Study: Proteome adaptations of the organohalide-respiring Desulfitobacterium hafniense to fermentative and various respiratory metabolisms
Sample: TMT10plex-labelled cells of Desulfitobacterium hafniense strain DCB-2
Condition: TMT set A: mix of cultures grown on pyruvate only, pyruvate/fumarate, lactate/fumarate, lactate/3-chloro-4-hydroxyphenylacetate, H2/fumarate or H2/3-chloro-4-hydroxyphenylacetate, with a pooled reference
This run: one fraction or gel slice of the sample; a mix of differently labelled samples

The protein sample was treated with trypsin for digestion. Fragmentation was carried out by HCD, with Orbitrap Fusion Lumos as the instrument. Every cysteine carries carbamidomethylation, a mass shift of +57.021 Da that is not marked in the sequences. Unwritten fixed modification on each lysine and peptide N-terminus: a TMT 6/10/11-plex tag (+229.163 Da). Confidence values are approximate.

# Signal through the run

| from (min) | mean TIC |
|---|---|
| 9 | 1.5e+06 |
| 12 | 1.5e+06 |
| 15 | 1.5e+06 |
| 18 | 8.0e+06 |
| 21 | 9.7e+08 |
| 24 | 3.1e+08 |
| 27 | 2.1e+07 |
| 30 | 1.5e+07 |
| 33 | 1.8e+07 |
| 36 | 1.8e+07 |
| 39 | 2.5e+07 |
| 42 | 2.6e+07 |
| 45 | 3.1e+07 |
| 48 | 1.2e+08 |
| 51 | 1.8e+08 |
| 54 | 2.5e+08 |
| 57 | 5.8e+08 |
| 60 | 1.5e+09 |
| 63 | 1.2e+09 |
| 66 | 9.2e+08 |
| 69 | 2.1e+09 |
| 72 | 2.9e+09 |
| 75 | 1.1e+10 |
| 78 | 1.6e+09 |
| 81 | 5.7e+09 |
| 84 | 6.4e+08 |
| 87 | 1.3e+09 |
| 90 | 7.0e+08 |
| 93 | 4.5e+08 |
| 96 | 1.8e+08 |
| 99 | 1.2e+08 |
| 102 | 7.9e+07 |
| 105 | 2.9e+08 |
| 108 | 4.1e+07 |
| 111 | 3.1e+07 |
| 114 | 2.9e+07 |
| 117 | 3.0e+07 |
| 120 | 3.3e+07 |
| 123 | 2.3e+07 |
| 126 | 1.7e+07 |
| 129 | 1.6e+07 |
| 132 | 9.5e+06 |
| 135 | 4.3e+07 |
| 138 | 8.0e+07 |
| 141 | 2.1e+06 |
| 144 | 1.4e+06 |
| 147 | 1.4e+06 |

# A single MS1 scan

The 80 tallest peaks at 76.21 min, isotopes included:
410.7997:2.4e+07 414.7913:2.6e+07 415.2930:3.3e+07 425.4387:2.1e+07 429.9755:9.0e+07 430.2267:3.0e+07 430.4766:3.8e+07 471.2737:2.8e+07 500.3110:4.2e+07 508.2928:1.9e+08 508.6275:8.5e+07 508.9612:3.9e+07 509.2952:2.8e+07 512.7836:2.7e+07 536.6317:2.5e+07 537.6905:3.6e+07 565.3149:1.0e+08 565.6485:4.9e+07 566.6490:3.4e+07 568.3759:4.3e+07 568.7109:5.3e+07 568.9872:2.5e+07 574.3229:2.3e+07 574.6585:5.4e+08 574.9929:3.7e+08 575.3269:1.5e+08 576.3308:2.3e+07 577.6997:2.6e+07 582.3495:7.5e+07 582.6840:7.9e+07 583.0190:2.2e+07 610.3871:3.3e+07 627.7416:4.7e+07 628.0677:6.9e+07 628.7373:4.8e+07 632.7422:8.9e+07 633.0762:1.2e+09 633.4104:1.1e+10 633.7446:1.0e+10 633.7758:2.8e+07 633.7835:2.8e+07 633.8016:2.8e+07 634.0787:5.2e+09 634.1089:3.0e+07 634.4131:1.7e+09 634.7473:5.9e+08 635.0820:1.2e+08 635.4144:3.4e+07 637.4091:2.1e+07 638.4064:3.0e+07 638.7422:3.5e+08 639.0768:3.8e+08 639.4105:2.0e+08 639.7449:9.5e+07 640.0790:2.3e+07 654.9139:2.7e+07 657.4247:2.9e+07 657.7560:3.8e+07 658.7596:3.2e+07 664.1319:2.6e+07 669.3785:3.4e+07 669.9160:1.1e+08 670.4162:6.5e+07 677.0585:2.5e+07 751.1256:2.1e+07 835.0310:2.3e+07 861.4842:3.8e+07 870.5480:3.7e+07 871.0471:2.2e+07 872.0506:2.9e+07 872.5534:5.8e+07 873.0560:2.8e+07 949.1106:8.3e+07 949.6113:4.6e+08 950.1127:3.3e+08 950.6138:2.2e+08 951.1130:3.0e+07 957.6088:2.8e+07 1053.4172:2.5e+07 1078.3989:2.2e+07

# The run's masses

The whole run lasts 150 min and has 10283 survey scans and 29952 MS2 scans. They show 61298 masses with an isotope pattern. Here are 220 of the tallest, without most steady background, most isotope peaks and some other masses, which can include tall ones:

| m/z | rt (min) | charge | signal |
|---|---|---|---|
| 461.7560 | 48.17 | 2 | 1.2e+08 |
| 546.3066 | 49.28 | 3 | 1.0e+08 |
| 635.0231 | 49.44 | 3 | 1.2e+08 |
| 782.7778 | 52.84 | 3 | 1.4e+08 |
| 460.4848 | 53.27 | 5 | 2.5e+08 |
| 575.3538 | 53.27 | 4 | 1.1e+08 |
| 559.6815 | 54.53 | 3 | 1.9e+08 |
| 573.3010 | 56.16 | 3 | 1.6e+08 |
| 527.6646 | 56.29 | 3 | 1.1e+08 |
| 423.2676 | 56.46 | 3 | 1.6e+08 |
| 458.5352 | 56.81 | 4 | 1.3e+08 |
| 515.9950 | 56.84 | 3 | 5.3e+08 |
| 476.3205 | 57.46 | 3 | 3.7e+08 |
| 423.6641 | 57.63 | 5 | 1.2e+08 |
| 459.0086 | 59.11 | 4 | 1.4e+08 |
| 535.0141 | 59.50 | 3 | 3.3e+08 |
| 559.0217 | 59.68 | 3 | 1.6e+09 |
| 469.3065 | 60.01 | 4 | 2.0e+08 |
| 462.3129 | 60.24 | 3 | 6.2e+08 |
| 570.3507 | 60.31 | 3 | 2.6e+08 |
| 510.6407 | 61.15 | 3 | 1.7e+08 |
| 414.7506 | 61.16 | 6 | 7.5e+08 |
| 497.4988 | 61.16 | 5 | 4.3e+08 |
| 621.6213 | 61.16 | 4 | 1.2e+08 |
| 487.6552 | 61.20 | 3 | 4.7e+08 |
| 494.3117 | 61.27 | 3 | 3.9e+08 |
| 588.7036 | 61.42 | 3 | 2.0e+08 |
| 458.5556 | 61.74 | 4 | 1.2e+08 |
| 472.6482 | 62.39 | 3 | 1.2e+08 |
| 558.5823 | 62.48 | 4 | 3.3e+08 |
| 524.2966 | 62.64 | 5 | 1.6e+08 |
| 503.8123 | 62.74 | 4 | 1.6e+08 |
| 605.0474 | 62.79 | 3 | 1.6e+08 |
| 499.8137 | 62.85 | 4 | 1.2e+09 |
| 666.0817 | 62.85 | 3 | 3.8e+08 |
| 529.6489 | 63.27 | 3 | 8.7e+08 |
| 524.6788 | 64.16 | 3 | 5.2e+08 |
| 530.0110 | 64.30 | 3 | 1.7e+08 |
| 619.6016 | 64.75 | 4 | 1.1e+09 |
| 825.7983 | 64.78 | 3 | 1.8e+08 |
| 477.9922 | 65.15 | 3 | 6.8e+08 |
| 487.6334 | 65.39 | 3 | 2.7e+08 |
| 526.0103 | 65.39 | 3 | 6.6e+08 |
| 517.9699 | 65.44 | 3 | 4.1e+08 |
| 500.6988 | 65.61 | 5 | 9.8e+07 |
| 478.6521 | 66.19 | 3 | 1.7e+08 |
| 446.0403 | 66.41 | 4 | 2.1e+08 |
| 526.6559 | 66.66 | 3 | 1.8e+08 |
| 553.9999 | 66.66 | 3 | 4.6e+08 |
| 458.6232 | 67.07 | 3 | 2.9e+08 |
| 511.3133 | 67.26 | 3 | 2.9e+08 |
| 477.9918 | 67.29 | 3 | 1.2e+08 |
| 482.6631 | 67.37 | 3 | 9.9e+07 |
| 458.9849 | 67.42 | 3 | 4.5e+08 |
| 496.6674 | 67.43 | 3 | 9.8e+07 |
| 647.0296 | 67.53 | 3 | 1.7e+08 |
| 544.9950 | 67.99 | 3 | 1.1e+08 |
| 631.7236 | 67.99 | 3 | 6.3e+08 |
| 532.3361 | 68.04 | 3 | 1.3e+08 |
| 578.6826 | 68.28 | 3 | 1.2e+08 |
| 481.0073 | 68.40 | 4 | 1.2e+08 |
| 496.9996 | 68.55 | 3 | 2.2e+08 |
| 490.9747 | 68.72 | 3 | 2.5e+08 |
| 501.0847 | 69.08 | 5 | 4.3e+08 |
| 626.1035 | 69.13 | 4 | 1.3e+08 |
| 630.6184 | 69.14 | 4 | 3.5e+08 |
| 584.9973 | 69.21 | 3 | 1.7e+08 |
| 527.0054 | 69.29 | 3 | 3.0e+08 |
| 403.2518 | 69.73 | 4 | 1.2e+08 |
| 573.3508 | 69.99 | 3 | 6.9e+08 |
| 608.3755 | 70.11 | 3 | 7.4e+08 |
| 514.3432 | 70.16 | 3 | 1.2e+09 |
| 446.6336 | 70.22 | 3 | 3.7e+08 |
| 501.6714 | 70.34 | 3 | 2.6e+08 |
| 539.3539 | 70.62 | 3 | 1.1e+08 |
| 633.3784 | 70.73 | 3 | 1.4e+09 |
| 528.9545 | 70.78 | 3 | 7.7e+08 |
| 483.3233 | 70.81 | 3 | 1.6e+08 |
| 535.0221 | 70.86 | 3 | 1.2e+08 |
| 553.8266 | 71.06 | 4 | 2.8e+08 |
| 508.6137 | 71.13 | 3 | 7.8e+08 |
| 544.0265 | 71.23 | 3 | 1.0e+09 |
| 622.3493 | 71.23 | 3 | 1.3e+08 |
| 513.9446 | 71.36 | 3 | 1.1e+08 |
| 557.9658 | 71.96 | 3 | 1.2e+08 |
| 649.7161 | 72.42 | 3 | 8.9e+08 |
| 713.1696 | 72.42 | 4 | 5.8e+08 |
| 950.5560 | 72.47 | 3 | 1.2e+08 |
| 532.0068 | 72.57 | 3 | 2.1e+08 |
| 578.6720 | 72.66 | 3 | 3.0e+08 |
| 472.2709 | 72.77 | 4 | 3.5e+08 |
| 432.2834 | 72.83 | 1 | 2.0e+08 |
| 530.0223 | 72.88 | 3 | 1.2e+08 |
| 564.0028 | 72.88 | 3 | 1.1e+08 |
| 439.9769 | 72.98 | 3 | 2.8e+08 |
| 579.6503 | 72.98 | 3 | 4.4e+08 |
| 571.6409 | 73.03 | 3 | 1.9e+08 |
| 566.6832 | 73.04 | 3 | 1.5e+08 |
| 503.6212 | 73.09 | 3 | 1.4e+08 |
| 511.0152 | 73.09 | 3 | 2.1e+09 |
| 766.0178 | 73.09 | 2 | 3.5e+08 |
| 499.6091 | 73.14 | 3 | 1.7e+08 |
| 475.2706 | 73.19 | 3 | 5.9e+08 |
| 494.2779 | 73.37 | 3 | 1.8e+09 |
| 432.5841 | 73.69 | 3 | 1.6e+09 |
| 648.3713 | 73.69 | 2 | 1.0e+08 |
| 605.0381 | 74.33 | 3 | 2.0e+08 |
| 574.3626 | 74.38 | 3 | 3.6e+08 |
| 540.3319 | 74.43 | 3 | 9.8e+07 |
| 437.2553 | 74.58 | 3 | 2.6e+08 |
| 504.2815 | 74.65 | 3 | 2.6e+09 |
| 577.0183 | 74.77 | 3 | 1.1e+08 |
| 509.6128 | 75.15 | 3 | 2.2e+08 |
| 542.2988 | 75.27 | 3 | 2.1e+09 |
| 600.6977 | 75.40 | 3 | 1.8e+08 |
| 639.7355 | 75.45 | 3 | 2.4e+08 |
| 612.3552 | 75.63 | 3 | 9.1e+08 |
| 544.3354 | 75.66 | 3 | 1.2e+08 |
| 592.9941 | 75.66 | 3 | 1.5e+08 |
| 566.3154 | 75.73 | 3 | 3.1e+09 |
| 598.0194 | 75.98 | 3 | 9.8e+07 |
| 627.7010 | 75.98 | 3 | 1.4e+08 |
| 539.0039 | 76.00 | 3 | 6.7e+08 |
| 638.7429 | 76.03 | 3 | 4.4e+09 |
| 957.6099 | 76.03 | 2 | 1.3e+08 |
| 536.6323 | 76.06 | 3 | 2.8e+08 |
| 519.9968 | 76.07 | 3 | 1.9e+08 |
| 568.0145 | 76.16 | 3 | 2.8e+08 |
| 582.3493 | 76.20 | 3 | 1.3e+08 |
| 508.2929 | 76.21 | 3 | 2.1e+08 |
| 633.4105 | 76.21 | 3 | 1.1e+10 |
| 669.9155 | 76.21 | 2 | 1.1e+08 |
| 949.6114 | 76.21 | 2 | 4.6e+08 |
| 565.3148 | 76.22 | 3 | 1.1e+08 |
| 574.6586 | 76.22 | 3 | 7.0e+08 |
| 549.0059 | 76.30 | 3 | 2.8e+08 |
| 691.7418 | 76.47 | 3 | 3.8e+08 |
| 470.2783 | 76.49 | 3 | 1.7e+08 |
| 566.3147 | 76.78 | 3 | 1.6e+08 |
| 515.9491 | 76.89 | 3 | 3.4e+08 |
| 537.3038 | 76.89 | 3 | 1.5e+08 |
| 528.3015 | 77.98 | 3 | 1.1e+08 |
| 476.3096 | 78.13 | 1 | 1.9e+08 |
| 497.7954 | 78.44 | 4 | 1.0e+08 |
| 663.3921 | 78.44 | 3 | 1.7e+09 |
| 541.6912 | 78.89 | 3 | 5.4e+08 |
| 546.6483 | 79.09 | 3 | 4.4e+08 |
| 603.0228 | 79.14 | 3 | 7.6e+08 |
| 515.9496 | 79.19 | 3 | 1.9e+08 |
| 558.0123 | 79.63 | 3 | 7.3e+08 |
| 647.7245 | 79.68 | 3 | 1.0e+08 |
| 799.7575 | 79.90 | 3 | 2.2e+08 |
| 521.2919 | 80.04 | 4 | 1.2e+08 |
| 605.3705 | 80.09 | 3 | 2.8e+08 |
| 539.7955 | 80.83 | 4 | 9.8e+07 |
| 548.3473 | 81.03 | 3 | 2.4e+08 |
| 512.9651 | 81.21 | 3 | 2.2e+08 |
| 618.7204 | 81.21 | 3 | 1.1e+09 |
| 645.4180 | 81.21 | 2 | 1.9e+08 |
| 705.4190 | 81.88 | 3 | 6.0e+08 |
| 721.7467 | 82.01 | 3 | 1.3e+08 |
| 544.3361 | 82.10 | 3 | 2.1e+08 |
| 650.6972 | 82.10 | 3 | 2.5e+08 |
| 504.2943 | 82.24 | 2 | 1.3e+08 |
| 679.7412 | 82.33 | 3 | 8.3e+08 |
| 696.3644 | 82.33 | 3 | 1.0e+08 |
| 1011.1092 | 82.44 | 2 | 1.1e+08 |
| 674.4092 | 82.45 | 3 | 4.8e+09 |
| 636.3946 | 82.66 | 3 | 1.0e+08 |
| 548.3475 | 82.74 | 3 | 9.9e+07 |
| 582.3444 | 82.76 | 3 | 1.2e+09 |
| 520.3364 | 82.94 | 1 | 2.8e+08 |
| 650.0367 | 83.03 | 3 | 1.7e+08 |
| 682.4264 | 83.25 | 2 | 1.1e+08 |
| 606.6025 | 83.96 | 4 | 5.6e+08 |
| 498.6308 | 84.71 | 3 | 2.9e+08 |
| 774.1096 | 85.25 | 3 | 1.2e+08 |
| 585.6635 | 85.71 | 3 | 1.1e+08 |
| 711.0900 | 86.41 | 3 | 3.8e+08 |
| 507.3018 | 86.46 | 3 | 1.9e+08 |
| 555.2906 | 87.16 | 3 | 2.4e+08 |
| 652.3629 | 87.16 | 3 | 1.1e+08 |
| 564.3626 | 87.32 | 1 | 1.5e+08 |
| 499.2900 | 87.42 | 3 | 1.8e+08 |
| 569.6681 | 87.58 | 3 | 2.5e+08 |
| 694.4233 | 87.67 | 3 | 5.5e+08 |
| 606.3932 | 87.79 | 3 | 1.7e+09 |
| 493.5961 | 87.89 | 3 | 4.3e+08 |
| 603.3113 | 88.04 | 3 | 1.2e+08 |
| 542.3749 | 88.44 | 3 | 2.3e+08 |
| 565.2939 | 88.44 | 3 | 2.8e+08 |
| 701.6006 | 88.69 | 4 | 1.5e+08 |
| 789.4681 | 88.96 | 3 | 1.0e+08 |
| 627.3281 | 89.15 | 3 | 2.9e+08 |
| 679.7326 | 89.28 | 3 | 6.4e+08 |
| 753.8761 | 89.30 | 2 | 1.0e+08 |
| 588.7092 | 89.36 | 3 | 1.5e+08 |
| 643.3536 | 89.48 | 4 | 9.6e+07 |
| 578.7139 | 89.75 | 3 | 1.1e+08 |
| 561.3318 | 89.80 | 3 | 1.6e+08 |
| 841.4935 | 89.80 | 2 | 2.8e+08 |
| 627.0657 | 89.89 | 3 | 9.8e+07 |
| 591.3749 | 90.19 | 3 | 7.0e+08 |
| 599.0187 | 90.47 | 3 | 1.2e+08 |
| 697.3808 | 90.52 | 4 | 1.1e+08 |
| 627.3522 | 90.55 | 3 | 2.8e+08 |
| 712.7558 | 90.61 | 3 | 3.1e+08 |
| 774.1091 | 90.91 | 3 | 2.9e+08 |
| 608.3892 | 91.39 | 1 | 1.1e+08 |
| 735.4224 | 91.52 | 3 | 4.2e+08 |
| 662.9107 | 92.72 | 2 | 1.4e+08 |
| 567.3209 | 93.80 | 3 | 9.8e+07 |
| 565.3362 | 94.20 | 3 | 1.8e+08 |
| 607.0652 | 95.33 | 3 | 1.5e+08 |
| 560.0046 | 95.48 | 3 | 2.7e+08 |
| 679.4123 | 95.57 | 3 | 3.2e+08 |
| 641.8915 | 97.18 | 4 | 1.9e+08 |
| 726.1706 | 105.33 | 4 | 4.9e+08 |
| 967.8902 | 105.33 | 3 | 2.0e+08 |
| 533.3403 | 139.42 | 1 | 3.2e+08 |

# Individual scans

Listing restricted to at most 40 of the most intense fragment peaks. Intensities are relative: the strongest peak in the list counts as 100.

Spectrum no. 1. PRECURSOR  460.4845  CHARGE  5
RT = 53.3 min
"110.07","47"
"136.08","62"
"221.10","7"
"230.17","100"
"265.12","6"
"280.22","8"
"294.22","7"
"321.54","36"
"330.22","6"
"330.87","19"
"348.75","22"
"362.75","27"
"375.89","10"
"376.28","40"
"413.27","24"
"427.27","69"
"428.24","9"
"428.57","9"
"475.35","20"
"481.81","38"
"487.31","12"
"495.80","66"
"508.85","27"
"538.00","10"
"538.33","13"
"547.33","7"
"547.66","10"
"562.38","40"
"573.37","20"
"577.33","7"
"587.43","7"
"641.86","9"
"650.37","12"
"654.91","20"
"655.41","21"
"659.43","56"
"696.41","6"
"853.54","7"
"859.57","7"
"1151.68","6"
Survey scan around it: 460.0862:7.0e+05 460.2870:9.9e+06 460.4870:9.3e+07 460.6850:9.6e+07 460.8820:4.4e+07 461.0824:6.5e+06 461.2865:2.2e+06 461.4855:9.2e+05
Explained peaks: 376.28 is y1; 475.35 is y2; 562.38 is y3; 659.43 is y4; 330.22 is y4++; 508.85 is y5++; 573.37 is y6++; 654.91 is y7++; 587.43 is b1; 294.22 is b1++; 362.75 is b2++; 853.54 is b3; 427.27 is b3++; 495.80 is b4++; 330.87 is b4+++; 577.33 is b5++; 641.86 is b6++; 428.24 is b6+++; 547.33 is b7+++; 487.31 is internal EK; 650.37 is internal YEK; 110.07 is immonium H; 136.08 is immonium Y; 230.17 is intact tag; 428.57 is b6+++ isotope; 547.66 is b7+++ isotope; 655.41 is y7++ isotope
Leading candidate: KHEHYEKPSVK
Est. probability: 0.99

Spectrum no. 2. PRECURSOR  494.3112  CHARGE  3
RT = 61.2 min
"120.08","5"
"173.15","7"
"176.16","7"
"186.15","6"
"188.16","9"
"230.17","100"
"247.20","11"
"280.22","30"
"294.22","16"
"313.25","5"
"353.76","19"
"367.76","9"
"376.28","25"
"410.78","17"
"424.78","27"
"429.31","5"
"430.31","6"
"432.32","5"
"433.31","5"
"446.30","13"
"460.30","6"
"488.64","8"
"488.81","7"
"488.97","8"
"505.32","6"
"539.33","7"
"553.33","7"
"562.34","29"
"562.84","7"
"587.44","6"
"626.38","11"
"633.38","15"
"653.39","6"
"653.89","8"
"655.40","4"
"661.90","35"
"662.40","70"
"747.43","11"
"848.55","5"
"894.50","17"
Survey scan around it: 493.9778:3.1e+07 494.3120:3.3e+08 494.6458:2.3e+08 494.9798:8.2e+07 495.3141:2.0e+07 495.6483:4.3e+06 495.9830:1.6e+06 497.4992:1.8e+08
Explained peaks: 376.28 is y1; 505.32 is y2; 562.34 is y3; 633.38 is y4; 747.43 is y5; 894.50 is y6; 587.44 is b1; 294.22 is b1++; 367.76 is b2++; 848.55 is b3; 424.78 is b3++; 460.30 is b4++; 488.81 is b5++; 553.33 is b6++; 488.64 is precursor-NH3+++; 120.08 is immonium F; 230.17 is intact tag; 488.97 is precursor-NH3+++ isotope
Leading candidate: KFNAGEK
Est. probability: 0.99

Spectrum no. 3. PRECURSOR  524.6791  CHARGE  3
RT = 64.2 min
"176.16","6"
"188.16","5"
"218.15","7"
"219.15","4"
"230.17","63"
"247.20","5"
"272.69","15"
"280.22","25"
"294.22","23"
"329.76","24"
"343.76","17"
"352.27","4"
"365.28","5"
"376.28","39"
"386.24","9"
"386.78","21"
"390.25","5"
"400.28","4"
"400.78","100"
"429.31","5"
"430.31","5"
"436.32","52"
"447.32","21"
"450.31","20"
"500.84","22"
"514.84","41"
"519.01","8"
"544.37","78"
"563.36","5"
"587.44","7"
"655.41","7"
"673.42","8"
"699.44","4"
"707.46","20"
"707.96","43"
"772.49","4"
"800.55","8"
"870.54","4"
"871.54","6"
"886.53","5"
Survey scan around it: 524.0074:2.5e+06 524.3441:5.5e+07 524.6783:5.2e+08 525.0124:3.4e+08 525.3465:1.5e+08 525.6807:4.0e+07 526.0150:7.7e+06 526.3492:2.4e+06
Explained peaks: 376.28 is y1; 447.32 is y2; 544.37 is y3; 272.69 is y3++; 673.42 is y4; 772.49 is y5; 886.53 is y6; 587.44 is b1; 294.22 is b1++; 343.76 is b2++; 800.55 is b3; 400.78 is b3++; 450.31 is b4++; 514.84 is b5++; 563.36 is b6++; 429.31 is y2-H2O; 655.41 is y4-H2O; 519.01 is precursor-NH3+++; 230.17 is intact tag
Leading candidate: KVNVEPAK
Est. probability: 0.99

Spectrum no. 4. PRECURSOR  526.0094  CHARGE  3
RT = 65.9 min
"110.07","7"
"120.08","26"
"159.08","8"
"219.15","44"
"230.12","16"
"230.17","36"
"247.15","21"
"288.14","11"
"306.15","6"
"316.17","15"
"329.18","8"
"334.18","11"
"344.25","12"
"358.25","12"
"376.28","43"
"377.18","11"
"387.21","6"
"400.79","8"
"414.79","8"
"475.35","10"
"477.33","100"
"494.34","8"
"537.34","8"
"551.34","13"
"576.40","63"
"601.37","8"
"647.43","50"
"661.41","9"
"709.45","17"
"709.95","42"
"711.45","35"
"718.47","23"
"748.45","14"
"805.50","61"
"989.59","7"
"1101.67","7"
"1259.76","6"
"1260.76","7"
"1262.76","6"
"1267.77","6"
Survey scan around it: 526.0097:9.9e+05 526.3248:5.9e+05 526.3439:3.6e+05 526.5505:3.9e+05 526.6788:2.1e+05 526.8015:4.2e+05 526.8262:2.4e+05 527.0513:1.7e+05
Explained peaks: 376.28 is y1; 475.35 is y2; 661.41 is y4; 748.45 is y5; 989.59 is y8; 358.25 is b3++; 414.79 is b4++; 1101.67 is b7; 551.34 is b7++; 230.17 is intact tag
Leading candidate: KGALSGEVK
Est. probability: 0.99

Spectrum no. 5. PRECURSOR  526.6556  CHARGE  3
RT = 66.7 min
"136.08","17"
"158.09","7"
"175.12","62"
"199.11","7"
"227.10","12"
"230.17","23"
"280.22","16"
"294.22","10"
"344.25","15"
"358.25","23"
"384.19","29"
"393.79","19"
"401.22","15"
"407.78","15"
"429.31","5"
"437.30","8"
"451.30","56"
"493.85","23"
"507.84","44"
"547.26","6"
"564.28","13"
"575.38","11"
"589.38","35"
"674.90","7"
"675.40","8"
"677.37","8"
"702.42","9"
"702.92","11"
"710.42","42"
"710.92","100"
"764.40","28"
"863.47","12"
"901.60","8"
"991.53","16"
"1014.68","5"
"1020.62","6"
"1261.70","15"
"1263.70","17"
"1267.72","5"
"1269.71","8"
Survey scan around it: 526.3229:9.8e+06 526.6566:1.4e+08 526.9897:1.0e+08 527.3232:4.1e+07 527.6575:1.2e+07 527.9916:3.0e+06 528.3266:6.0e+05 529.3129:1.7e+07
Explained peaks: 175.12 is y1; 401.22 is y3; 564.28 is y4; 677.37 is y5; 764.40 is y6; 863.47 is y7; 991.53 is y8; 294.22 is b1++; 358.25 is b2++; 407.78 is b3++; 901.60 is b4; 451.30 is b4++; 1014.68 is b5; 507.84 is b5++; 589.38 is b6++; 702.42 is b8++; 158.09 is y1-NH3; 384.19 is y3-NH3; 547.26 is y4-NH3; 199.11 is internal PE-CO; 227.10 is internal PE; 136.08 is immonium Y; 230.17 is intact tag; 702.92 is b8++ isotope
Leading candidate: KQVSIYPER
Est. probability: 0.99

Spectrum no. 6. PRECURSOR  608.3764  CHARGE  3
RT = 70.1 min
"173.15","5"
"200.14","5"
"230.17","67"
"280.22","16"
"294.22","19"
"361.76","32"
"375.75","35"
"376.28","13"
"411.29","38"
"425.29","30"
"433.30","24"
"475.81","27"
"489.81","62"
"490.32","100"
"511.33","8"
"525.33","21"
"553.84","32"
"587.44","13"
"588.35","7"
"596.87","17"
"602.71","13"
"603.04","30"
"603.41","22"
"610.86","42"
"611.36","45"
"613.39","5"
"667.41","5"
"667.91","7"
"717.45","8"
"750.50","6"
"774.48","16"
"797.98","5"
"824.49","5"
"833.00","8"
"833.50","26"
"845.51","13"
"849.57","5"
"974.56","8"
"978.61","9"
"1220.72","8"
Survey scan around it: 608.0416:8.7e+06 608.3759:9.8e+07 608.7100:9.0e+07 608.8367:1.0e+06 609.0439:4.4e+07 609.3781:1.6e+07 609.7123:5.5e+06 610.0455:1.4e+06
Explained peaks: 376.28 is y1; 433.30 is y2; 490.32 is y3; 603.41 is y4; 717.45 is y5; 774.48 is y6; 845.51 is y7; 974.56 is y8; 587.44 is b1; 294.22 is b1++; 750.50 is b2; 375.75 is b2++; 849.57 is b3; 425.29 is b3++; 978.61 is b4; 489.81 is b4++; 525.33 is b5++; 553.84 is b6++; 1220.72 is b7; 610.86 is b7++; 667.41 is b8++; 602.71 is precursor-NH3+++; 230.17 is intact tag; 611.36 is b7++ isotope; 667.91 is b8++ isotope
Leading candidate: KYVEAGNLGGK
Est. probability: 0.99

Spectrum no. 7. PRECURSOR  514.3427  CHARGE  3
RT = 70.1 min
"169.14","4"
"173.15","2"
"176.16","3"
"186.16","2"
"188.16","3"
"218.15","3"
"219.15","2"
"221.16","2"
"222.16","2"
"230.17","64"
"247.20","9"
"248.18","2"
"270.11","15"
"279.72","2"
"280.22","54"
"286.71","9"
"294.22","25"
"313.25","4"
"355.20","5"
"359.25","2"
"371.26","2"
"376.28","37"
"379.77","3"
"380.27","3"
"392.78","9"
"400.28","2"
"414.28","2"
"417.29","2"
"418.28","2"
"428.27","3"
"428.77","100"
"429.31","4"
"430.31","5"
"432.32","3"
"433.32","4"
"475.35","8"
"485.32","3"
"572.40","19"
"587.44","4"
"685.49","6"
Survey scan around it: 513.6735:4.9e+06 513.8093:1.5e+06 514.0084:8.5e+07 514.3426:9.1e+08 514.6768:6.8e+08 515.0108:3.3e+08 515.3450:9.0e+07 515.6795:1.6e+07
Explained peaks: 376.28 is y1; 475.35 is y2; 572.40 is y3; 286.71 is y3++; 685.49 is y4; 587.44 is b1; 294.22 is b1++; 371.26 is b3++; 428.77 is b4++; 485.32 is b5++; 359.25 is y1-NH3; 270.11 is internal PGD; 230.17 is intact tag
Leading candidate: KPGDIPVK
Est. probability: 0.99

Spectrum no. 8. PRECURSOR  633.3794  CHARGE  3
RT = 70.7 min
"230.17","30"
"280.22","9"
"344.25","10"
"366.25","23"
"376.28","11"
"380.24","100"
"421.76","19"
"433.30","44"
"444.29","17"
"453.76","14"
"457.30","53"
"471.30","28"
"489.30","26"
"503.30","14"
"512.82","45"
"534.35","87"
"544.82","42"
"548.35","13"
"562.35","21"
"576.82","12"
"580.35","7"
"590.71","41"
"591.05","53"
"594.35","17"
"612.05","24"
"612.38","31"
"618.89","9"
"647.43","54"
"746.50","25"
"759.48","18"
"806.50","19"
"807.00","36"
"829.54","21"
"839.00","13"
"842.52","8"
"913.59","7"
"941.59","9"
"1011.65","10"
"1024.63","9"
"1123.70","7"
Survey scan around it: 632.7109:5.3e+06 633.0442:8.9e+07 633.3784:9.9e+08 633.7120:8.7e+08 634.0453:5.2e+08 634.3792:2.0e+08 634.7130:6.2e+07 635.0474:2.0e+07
Explained peaks: 376.28 is y1; 433.30 is y2; 534.35 is y3; 647.43 is y4; 746.50 is y5; 759.48 is b3; 380.24 is b3++; 453.76 is b4++; 503.30 is b5++; 576.82 is b6++; 829.54 is y6-CH4SO; 842.52 is b4-CH4SO; 941.59 is b5-CH4SO; 612.05 is precursor-CH4SO+++; 230.17 is intact tag; 612.38 is precursor-CH4SO+++ isotope
Leading candidate: KGDM(ox)VM(ox)VITGK
Est. probability: 0.99

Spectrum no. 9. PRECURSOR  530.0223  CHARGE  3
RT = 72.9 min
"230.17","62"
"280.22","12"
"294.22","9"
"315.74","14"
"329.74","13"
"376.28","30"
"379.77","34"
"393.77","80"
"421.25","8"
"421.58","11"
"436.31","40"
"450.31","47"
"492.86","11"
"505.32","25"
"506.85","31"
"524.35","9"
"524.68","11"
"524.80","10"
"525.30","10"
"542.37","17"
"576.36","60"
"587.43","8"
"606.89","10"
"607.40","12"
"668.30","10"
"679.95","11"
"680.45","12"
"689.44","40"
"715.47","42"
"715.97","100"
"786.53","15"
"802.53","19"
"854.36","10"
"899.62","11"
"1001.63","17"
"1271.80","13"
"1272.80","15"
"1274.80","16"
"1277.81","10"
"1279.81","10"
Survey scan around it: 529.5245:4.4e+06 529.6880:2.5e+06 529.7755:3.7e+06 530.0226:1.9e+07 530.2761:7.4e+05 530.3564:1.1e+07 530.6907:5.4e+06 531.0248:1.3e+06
Explained peaks: 376.28 is y1; 505.32 is y2; 576.36 is y3; 689.44 is y4; 802.53 is y5; 1001.63 is y7; 587.43 is b1; 294.22 is b1++; 329.74 is b2++; 786.53 is b3; 393.77 is b3++; 899.62 is b4; 450.31 is b4++; 506.85 is b5++; 542.37 is b6++; 606.89 is b7++; 524.35 is precursor-NH3+++; 230.17 is intact tag; 524.68 is precursor-NH3+++ isotope; 607.40 is b7++ isotope
Leading candidate: KAQLLAEK
Est. probability: 0.99

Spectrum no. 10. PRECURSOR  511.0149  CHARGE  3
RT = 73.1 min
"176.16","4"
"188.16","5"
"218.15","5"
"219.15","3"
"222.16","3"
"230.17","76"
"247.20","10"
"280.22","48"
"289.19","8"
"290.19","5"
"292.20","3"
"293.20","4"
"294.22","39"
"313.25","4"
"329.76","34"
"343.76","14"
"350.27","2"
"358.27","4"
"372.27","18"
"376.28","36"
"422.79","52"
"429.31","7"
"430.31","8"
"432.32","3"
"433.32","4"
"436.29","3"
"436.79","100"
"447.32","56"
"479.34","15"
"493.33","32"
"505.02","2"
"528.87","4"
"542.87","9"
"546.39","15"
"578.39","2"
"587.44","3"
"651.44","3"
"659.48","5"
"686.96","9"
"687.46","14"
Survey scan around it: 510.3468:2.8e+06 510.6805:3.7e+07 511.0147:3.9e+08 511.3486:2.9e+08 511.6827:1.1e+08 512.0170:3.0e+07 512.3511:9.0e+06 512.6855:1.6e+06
Explained peaks: 376.28 is y1; 447.32 is y2; 546.39 is y3; 659.48 is y4; 587.44 is b1; 294.22 is b1++; 343.76 is b2++; 372.27 is b3++; 436.79 is b4++; 493.33 is b5++; 542.87 is b6++; 578.39 is b7++; 358.27 is y1-H2O; 429.31 is y2-H2O; 505.02 is precursor-H2O+++; 230.17 is intact tag
Leading candidate: KVGELVAK
Est. probability: 0.99

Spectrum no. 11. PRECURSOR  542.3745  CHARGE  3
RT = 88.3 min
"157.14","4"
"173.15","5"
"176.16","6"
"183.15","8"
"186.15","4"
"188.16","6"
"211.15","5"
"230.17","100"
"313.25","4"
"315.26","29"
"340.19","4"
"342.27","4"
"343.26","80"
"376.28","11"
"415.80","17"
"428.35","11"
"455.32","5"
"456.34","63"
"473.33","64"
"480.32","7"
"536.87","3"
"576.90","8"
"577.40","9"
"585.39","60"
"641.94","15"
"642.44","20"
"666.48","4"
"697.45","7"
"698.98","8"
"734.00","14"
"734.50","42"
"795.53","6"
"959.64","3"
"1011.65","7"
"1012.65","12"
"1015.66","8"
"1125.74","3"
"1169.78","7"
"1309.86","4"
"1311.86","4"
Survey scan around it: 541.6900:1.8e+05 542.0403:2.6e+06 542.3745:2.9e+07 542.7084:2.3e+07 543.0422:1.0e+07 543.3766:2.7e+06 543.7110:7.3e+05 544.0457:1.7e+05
Explained peaks: 376.28 is y1; 473.33 is y2; 415.80 is y3++; 959.64 is y4; 480.32 is y4++; 536.87 is y5++; 1169.78 is y6; 585.39 is y6++; 641.94 is y7++; 343.26 is b1; 456.34 is b2; 666.48 is b4; 795.53 is b5; 576.90 is b6++; 455.32 is y2-H2O; 315.26 is a1; 428.35 is a2; 183.15 is internal LP-CO; 211.15 is internal LP; 340.19 is internal PIE; 697.45 is internal PIEK; 230.17 is intact tag; 577.40 is b6++ isotope; 642.44 is y7++ isotope
Leading candidate: LLPIEKPK
Est. probability: 0.99

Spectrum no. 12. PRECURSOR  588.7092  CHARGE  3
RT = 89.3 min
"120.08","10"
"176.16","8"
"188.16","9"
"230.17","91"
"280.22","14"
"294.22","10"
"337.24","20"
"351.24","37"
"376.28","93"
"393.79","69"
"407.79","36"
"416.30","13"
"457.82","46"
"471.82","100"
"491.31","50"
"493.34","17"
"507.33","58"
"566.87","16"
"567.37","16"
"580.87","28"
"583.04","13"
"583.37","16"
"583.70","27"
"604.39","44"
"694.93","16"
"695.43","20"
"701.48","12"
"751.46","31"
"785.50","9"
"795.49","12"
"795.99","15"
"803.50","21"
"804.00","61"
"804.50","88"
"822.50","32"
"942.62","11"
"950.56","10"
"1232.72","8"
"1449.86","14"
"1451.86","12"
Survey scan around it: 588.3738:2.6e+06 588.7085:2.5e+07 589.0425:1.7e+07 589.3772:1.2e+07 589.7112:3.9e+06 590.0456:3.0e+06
Explained peaks: 376.28 is y1; 491.31 is y2; 604.39 is y3; 751.46 is y4; 822.50 is y5; 950.56 is y6; 294.22 is b1++; 701.48 is b2; 351.24 is b2++; 407.79 is b3++; 942.62 is b4; 471.82 is b4++; 507.33 is b5++; 580.87 is b6++; 694.93 is b8++; 583.04 is precursor-NH3+++; 120.08 is immonium F; 230.17 is intact tag; 583.37 is precursor-NH3+++ isotope; 583.70 is precursor-NH3+++ 2nd isotope; 695.43 is b8++ isotope
Leading candidate: KNLQAFLDK
Est. probability: 0.99

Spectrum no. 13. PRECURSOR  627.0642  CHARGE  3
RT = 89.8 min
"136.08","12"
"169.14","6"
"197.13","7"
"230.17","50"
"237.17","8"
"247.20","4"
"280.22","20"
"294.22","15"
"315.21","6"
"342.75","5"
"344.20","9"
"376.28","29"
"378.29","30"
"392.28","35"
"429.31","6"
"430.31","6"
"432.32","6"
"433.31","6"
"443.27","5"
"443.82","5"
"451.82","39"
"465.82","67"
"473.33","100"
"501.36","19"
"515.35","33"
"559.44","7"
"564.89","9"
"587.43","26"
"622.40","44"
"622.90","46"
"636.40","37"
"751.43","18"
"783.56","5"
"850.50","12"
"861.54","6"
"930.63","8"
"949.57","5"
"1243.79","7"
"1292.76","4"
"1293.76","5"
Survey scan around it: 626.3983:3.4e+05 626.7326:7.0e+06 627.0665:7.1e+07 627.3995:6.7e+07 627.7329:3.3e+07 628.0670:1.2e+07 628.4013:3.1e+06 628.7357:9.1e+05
Explained peaks: 376.28 is y1; 473.33 is y2; 237.17 is y2++; 636.40 is y3; 751.43 is y4; 850.50 is y5; 949.57 is y6; 1292.76 is y9; 587.43 is b1; 294.22 is b1++; 342.75 is b2++; 783.56 is b3; 392.28 is b3++; 930.63 is b4; 465.82 is b4++; 515.35 is b5++; 564.89 is b6++; 1243.79 is b7; 622.40 is b7++; 559.44 is a1; 169.14 is internal PV-CO; 197.13 is internal PV; 344.20 is internal PVF; 443.27 is internal PVFV; 136.08 is immonium Y; 230.17 is intact tag; 622.90 is b7++ isotope; 1293.76 is y9 isotope
Leading candidate: KPVFVVDYPK
Est. probability: 0.99

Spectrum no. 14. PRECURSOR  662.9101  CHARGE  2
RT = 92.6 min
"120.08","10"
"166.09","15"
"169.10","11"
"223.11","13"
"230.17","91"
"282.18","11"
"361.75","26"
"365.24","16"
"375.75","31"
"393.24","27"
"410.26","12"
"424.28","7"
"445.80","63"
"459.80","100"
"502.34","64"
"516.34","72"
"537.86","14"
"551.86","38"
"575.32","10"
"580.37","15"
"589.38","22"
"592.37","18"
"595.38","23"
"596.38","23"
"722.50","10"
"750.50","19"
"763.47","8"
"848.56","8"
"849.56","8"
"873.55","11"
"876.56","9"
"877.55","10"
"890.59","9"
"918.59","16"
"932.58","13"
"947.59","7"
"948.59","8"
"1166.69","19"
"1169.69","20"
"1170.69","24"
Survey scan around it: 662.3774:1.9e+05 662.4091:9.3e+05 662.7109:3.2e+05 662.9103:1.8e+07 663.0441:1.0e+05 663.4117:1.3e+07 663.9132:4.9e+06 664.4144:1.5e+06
Explained peaks: 166.09 is y1; 223.11 is y2; 575.32 is y6; 932.58 is y7; 393.24 is b1; 750.50 is b2; 918.59 is b4; 459.80 is b4++; 516.34 is b5++; 551.86 is b6++; 580.37 is b7++; 365.24 is a1; 722.50 is a2; 890.59 is a4; 169.10 is internal PA; 282.18 is internal PAL; 120.08 is immonium F; 230.17 is intact tag
Leading candidate: YKPALAGF
Est. probability: 0.99

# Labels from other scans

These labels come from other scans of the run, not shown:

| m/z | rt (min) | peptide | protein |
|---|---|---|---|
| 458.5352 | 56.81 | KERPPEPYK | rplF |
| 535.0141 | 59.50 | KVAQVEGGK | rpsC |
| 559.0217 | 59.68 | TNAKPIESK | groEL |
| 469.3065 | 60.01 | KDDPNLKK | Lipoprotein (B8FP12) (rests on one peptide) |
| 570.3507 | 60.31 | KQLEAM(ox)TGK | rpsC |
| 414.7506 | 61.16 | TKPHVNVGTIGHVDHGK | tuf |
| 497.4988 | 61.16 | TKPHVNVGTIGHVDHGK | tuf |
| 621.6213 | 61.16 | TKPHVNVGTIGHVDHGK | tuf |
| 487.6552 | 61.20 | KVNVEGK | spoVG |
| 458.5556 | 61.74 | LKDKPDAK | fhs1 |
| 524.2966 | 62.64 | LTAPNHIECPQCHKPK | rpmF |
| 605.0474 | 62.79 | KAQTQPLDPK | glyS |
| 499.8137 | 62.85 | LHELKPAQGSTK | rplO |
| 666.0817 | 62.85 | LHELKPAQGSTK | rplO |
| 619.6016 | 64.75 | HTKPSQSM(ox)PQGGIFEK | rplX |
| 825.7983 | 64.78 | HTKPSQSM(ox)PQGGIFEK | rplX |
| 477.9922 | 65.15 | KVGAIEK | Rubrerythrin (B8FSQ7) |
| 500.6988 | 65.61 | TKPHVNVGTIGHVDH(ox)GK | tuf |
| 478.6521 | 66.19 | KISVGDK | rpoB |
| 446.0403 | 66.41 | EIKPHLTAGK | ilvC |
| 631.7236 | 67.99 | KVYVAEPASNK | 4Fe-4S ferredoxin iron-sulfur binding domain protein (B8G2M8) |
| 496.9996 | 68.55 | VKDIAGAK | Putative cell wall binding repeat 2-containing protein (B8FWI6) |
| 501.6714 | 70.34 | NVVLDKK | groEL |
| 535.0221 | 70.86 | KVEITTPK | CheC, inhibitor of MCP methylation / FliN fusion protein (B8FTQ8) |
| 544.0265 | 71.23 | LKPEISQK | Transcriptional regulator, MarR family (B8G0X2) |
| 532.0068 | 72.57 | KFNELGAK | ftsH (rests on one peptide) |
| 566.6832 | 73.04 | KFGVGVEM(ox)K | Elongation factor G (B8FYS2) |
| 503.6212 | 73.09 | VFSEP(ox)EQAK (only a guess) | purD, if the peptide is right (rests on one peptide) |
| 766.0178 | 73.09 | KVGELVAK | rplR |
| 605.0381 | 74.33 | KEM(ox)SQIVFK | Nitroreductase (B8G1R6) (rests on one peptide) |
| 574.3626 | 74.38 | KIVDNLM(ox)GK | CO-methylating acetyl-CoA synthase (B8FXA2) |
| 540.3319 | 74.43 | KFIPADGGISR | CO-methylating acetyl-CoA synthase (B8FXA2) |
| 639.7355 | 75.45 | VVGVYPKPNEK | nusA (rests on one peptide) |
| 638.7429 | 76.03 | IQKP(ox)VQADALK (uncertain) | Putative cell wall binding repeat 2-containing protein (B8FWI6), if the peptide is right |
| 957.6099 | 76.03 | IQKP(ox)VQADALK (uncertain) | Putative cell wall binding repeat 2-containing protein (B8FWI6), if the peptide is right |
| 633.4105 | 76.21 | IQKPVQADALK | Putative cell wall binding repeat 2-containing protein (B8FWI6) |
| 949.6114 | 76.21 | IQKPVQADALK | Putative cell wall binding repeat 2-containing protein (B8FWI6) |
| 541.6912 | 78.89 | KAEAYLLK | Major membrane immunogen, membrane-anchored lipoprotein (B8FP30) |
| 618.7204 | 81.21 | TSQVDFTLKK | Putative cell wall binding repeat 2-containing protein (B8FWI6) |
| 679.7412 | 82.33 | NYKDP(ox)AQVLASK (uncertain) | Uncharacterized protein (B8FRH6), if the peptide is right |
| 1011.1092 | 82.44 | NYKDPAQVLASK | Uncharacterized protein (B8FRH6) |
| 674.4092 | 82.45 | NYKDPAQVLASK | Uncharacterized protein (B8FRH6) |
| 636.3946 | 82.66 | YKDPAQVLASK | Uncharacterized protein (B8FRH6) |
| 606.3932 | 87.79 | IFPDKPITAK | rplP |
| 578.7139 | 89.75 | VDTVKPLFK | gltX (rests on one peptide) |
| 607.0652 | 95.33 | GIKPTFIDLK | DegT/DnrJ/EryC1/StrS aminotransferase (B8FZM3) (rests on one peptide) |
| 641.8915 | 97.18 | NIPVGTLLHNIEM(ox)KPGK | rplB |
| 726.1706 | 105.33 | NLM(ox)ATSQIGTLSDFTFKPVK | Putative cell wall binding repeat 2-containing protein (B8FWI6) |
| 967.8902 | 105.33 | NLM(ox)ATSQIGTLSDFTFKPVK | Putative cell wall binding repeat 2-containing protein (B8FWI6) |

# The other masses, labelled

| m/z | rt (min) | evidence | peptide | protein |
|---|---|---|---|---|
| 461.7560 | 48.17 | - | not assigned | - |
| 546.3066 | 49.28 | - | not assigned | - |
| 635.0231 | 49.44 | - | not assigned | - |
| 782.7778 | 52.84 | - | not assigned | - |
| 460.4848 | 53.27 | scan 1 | KHEHYEKPSVK | rpsU |
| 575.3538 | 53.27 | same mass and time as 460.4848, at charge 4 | KHEHYEKPSVK | rpsU |
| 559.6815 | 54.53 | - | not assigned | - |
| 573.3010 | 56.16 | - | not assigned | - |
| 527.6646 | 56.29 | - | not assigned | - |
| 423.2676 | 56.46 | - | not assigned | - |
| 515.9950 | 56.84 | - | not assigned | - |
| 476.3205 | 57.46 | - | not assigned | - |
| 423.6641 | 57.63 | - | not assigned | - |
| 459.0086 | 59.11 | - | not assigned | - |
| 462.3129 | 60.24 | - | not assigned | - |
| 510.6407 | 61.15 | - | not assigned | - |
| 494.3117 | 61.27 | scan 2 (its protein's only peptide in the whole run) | KFNAGEK | efp (rests on one peptide) |
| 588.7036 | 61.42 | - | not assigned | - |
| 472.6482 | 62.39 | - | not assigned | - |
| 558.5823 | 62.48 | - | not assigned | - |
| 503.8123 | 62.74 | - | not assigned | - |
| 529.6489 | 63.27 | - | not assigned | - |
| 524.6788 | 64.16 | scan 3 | KVNVEPAK | ATP-dependent RNA helicase CshA (B8G080) |
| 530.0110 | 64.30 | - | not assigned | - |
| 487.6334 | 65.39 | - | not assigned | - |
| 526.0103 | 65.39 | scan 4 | KGALSGEVK | PRC-barrel domain-containing protein (B8G023) |
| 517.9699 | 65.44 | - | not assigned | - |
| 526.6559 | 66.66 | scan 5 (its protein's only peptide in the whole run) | KQVSIYPER | rpmA (rests on one peptide) |
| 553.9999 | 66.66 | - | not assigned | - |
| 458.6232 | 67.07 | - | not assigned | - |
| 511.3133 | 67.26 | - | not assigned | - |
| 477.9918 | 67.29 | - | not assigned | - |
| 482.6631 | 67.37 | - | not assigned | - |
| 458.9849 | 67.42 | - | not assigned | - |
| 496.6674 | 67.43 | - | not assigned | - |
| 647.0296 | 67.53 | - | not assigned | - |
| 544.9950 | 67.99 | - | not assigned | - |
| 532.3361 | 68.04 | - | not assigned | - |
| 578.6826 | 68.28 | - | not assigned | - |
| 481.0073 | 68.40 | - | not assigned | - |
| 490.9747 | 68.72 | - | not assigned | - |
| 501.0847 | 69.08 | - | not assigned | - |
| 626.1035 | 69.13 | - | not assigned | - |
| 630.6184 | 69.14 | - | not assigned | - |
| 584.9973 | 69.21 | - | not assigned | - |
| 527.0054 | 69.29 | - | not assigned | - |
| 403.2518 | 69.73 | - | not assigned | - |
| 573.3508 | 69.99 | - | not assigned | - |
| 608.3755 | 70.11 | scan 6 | KYVEAGNLGGK | hppA |
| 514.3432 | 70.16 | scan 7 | KPGDIPVK | ABC transporter substrate-binding protein (B8FWQ6) |
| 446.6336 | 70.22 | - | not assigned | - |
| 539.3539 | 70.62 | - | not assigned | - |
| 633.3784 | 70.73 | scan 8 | KGDM(ox)VM(ox)VITGK | rplX |
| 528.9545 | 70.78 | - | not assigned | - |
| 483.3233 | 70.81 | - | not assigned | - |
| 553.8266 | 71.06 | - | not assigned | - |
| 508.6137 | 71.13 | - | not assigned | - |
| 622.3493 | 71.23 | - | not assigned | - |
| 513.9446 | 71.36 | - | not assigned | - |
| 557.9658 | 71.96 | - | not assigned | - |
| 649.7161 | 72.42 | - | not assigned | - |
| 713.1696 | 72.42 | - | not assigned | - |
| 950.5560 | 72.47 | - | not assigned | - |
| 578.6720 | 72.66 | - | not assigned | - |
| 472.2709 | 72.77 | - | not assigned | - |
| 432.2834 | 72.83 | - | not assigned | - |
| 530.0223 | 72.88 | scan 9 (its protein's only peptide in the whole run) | KAQLLAEK | Ribonucleoside-diphosphate reductase (B8G0R6) (rests on one peptide) |
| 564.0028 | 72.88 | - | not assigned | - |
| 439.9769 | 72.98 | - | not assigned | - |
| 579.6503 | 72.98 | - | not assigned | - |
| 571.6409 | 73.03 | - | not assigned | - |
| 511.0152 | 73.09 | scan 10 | KVGELVAK | rplR |
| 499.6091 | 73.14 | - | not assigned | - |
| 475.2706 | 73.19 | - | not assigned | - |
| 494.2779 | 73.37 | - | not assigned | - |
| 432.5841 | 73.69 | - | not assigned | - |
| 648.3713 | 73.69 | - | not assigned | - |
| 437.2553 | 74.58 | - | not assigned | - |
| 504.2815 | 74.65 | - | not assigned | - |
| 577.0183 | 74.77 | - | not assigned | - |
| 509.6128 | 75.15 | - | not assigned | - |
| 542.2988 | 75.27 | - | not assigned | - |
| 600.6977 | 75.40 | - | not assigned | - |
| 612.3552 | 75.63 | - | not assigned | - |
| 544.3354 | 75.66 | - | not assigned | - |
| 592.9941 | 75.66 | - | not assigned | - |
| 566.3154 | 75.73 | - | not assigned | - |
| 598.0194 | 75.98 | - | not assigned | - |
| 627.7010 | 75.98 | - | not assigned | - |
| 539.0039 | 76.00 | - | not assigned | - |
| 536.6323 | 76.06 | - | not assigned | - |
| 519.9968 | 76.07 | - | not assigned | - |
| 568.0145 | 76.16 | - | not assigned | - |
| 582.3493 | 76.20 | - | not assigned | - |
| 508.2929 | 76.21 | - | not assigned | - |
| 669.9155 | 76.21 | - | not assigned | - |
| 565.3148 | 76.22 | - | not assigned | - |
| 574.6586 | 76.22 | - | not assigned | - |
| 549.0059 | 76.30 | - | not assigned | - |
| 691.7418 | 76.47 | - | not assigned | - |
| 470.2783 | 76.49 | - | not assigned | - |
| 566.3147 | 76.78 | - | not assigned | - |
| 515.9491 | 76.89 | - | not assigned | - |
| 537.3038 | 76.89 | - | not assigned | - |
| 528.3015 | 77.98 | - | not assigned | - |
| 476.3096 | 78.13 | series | probably an ethoxylated polymer, one of a series with steps of C2H4O | - |
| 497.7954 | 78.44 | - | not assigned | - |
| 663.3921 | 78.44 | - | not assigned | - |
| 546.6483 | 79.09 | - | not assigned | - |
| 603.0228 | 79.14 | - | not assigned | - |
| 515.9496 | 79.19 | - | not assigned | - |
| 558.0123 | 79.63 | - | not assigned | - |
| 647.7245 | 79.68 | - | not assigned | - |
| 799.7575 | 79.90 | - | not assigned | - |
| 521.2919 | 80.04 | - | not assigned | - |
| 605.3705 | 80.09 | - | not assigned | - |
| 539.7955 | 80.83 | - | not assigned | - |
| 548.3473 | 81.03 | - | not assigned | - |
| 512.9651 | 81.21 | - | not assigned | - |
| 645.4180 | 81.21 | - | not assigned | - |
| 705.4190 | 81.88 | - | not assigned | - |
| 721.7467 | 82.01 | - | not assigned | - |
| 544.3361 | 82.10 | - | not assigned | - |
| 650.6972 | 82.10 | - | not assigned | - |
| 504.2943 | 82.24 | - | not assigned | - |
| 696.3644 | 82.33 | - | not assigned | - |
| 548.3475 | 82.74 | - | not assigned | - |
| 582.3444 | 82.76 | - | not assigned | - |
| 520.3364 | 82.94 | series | probably an ethoxylated polymer, one of a series with steps of C2H4O | - |
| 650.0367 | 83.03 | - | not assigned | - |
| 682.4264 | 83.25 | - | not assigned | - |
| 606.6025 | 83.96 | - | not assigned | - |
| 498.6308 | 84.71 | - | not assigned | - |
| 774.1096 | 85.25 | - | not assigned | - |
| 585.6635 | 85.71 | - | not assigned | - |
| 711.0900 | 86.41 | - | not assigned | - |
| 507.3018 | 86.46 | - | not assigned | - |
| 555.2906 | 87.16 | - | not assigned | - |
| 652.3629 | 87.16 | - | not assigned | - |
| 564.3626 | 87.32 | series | probably an ethoxylated polymer, one of a series with steps of C2H4O | - |
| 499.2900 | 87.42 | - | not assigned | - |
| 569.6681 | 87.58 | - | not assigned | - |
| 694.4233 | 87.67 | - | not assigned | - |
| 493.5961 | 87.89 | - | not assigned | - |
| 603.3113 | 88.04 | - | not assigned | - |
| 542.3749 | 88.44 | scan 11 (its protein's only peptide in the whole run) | LLPIEKPK | atpG (rests on one peptide) |
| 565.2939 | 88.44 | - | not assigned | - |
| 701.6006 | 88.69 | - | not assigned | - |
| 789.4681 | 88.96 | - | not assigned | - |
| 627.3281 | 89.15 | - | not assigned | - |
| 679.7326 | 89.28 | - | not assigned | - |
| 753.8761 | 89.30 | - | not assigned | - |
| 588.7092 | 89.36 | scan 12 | KNLQAFLDK | Rhodanese domain protein (B8FP40) |
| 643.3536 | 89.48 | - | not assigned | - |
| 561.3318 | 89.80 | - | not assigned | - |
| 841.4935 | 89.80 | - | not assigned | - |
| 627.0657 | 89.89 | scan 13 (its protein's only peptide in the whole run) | KPVFVVDYPK | asnS (rests on one peptide) |
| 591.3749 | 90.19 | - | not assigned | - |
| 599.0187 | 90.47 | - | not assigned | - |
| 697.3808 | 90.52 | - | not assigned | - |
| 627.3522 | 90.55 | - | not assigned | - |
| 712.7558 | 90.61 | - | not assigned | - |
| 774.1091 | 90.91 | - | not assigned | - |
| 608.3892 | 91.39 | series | probably an ethoxylated polymer, one of a series with steps of C2H4O | - |
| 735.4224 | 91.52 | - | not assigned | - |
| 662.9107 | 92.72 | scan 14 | YKPALAGF | Urocanate reductase (B8FUP4) |
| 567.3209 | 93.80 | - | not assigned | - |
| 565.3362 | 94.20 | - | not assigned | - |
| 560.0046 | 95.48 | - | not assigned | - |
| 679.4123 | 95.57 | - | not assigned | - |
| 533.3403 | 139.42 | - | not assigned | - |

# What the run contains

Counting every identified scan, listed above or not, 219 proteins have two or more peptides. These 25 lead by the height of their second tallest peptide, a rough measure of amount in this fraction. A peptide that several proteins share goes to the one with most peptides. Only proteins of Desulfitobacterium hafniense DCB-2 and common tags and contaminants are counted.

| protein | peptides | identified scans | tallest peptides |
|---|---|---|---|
| Putative cell wall binding repeat 2-containing protein (Dhaf_4483, B8FWI6) | 74 | 158 | 4.4e+09 1.1e+09 4.9e+08 |
| Large ribosomal subunit protein uL24 (rplX, Q250M1) | 8 | 23 | 1.4e+09 1.1e+09 1.1e+07 |
| Chaperonin GroEL (groEL, B8FNT7) | 8 | 16 | 1.6e+09 2.6e+08 5.5e+07 |
| Small ribosomal subunit protein uS3 (rpsC, B8G1X2) | 7 | 14 | 3.3e+08 2.6e+08 4.0e+07 |
| Uncharacterized protein (Dhaf_3720, B8FRH6) | 8 | 41 | 8.3e+08 1.0e+08 1.4e+07 |
| CO-methylating acetyl-CoA synthase (Dhaf_2797, B8FXA2) | 5 | 6 | 3.6e+08 9.8e+07 7.9e+05 |
| Large ribosomal subunit protein uL2 (rplB, B8G1W9) | 15 | 23 | 1.9e+08 7.7e+07 2.4e+07 |
| CheC, inhibitor of MCP methylation / FliN fusion protein (Dhaf_4142, B8FTQ8) | 2 | 5 | 1.2e+08 7.3e+07 |
| Major membrane immunogen, membrane-anchored lipoprotein (Dhaf_1503, B8FP30) | 8 | 10 | 5.4e+08 4.4e+07 2.3e+06 |
| Small ribosomal subunit protein uS7 (rpsG, B8G1W2) | 3 | 5 | 5.3e+07 3.4e+07 5.0e+05 |
| Small ribosomal subunit protein uS9 (rpsI, B8FW05) | 3 | 4 | 3.6e+07 3.4e+07 1.9e+07 |
| Anaerobic ribonucleoside-triphosphate reductase (Dhaf_0351, B8G1P5) | 4 | 6 | 9.6e+07 2.9e+07 9.2e+06 |
| Large ribosomal subunit protein uL13 (rplM, B8FW04) | 8 | 10 | 4.6e+07 2.7e+07 1.9e+07 |
| Peptidoglycan-binding LysM (Dhaf_2242, B8FSR2) | 10 | 16 | 2.4e+07 2.4e+07 6.6e+06 |
| Formate--tetrahydrofolate ligase 1 (fhs1, Q251P8) | 3 | 4 | 1.2e+08 2.4e+07 6.5e+04 |
| Elongation factor Tu (tuf, B8G1W4) | 16 | 28 | 4.3e+08 2.3e+07 7.2e+06 |
| Protein translocase subunit SecA (secA, Q24MT3) | 4 | 5 | 5.0e+07 2.3e+07 1.4e+06 |
| Rubrerythrin (Dhaf_2235, B8FSQ7) | 6 | 8 | 6.8e+08 2.0e+07 4.4e+06 |
| DNA topoisomerase 3 (topB, B8FZ29) | 2 | 3 | 2.6e+07 1.9e+07 |
| Elongation factor G (fusA, B8G1W3) | 5 | 5 | 5.1e+07 1.8e+07 3.7e+05 |
| Glycine--tRNA ligase beta subunit (glyS, B8FUJ0) | 3 | 7 | 1.6e+08 1.6e+07 6.3e+05 |
| Small ribosomal subunit protein uS19 (rpsS, B8G1X0) | 7 | 11 | 4.3e+07 1.5e+07 2.3e+06 |
| ATP-dependent RNA helicase CshA (Dhaf_3118, B8G080) | 4 | 7 | 5.2e+08 1.5e+07 1.6e+06 |
| Large ribosomal subunit protein uL6 (rplF, B8G1Y1) | 4 | 6 | 1.3e+08 1.5e+07 4.2e+05 |
| DNA-directed RNA polymerase subunit beta' (rpoC, Q250N9) | 5 | 7 | 4.1e+07 1.4e+07 3.8e+06 |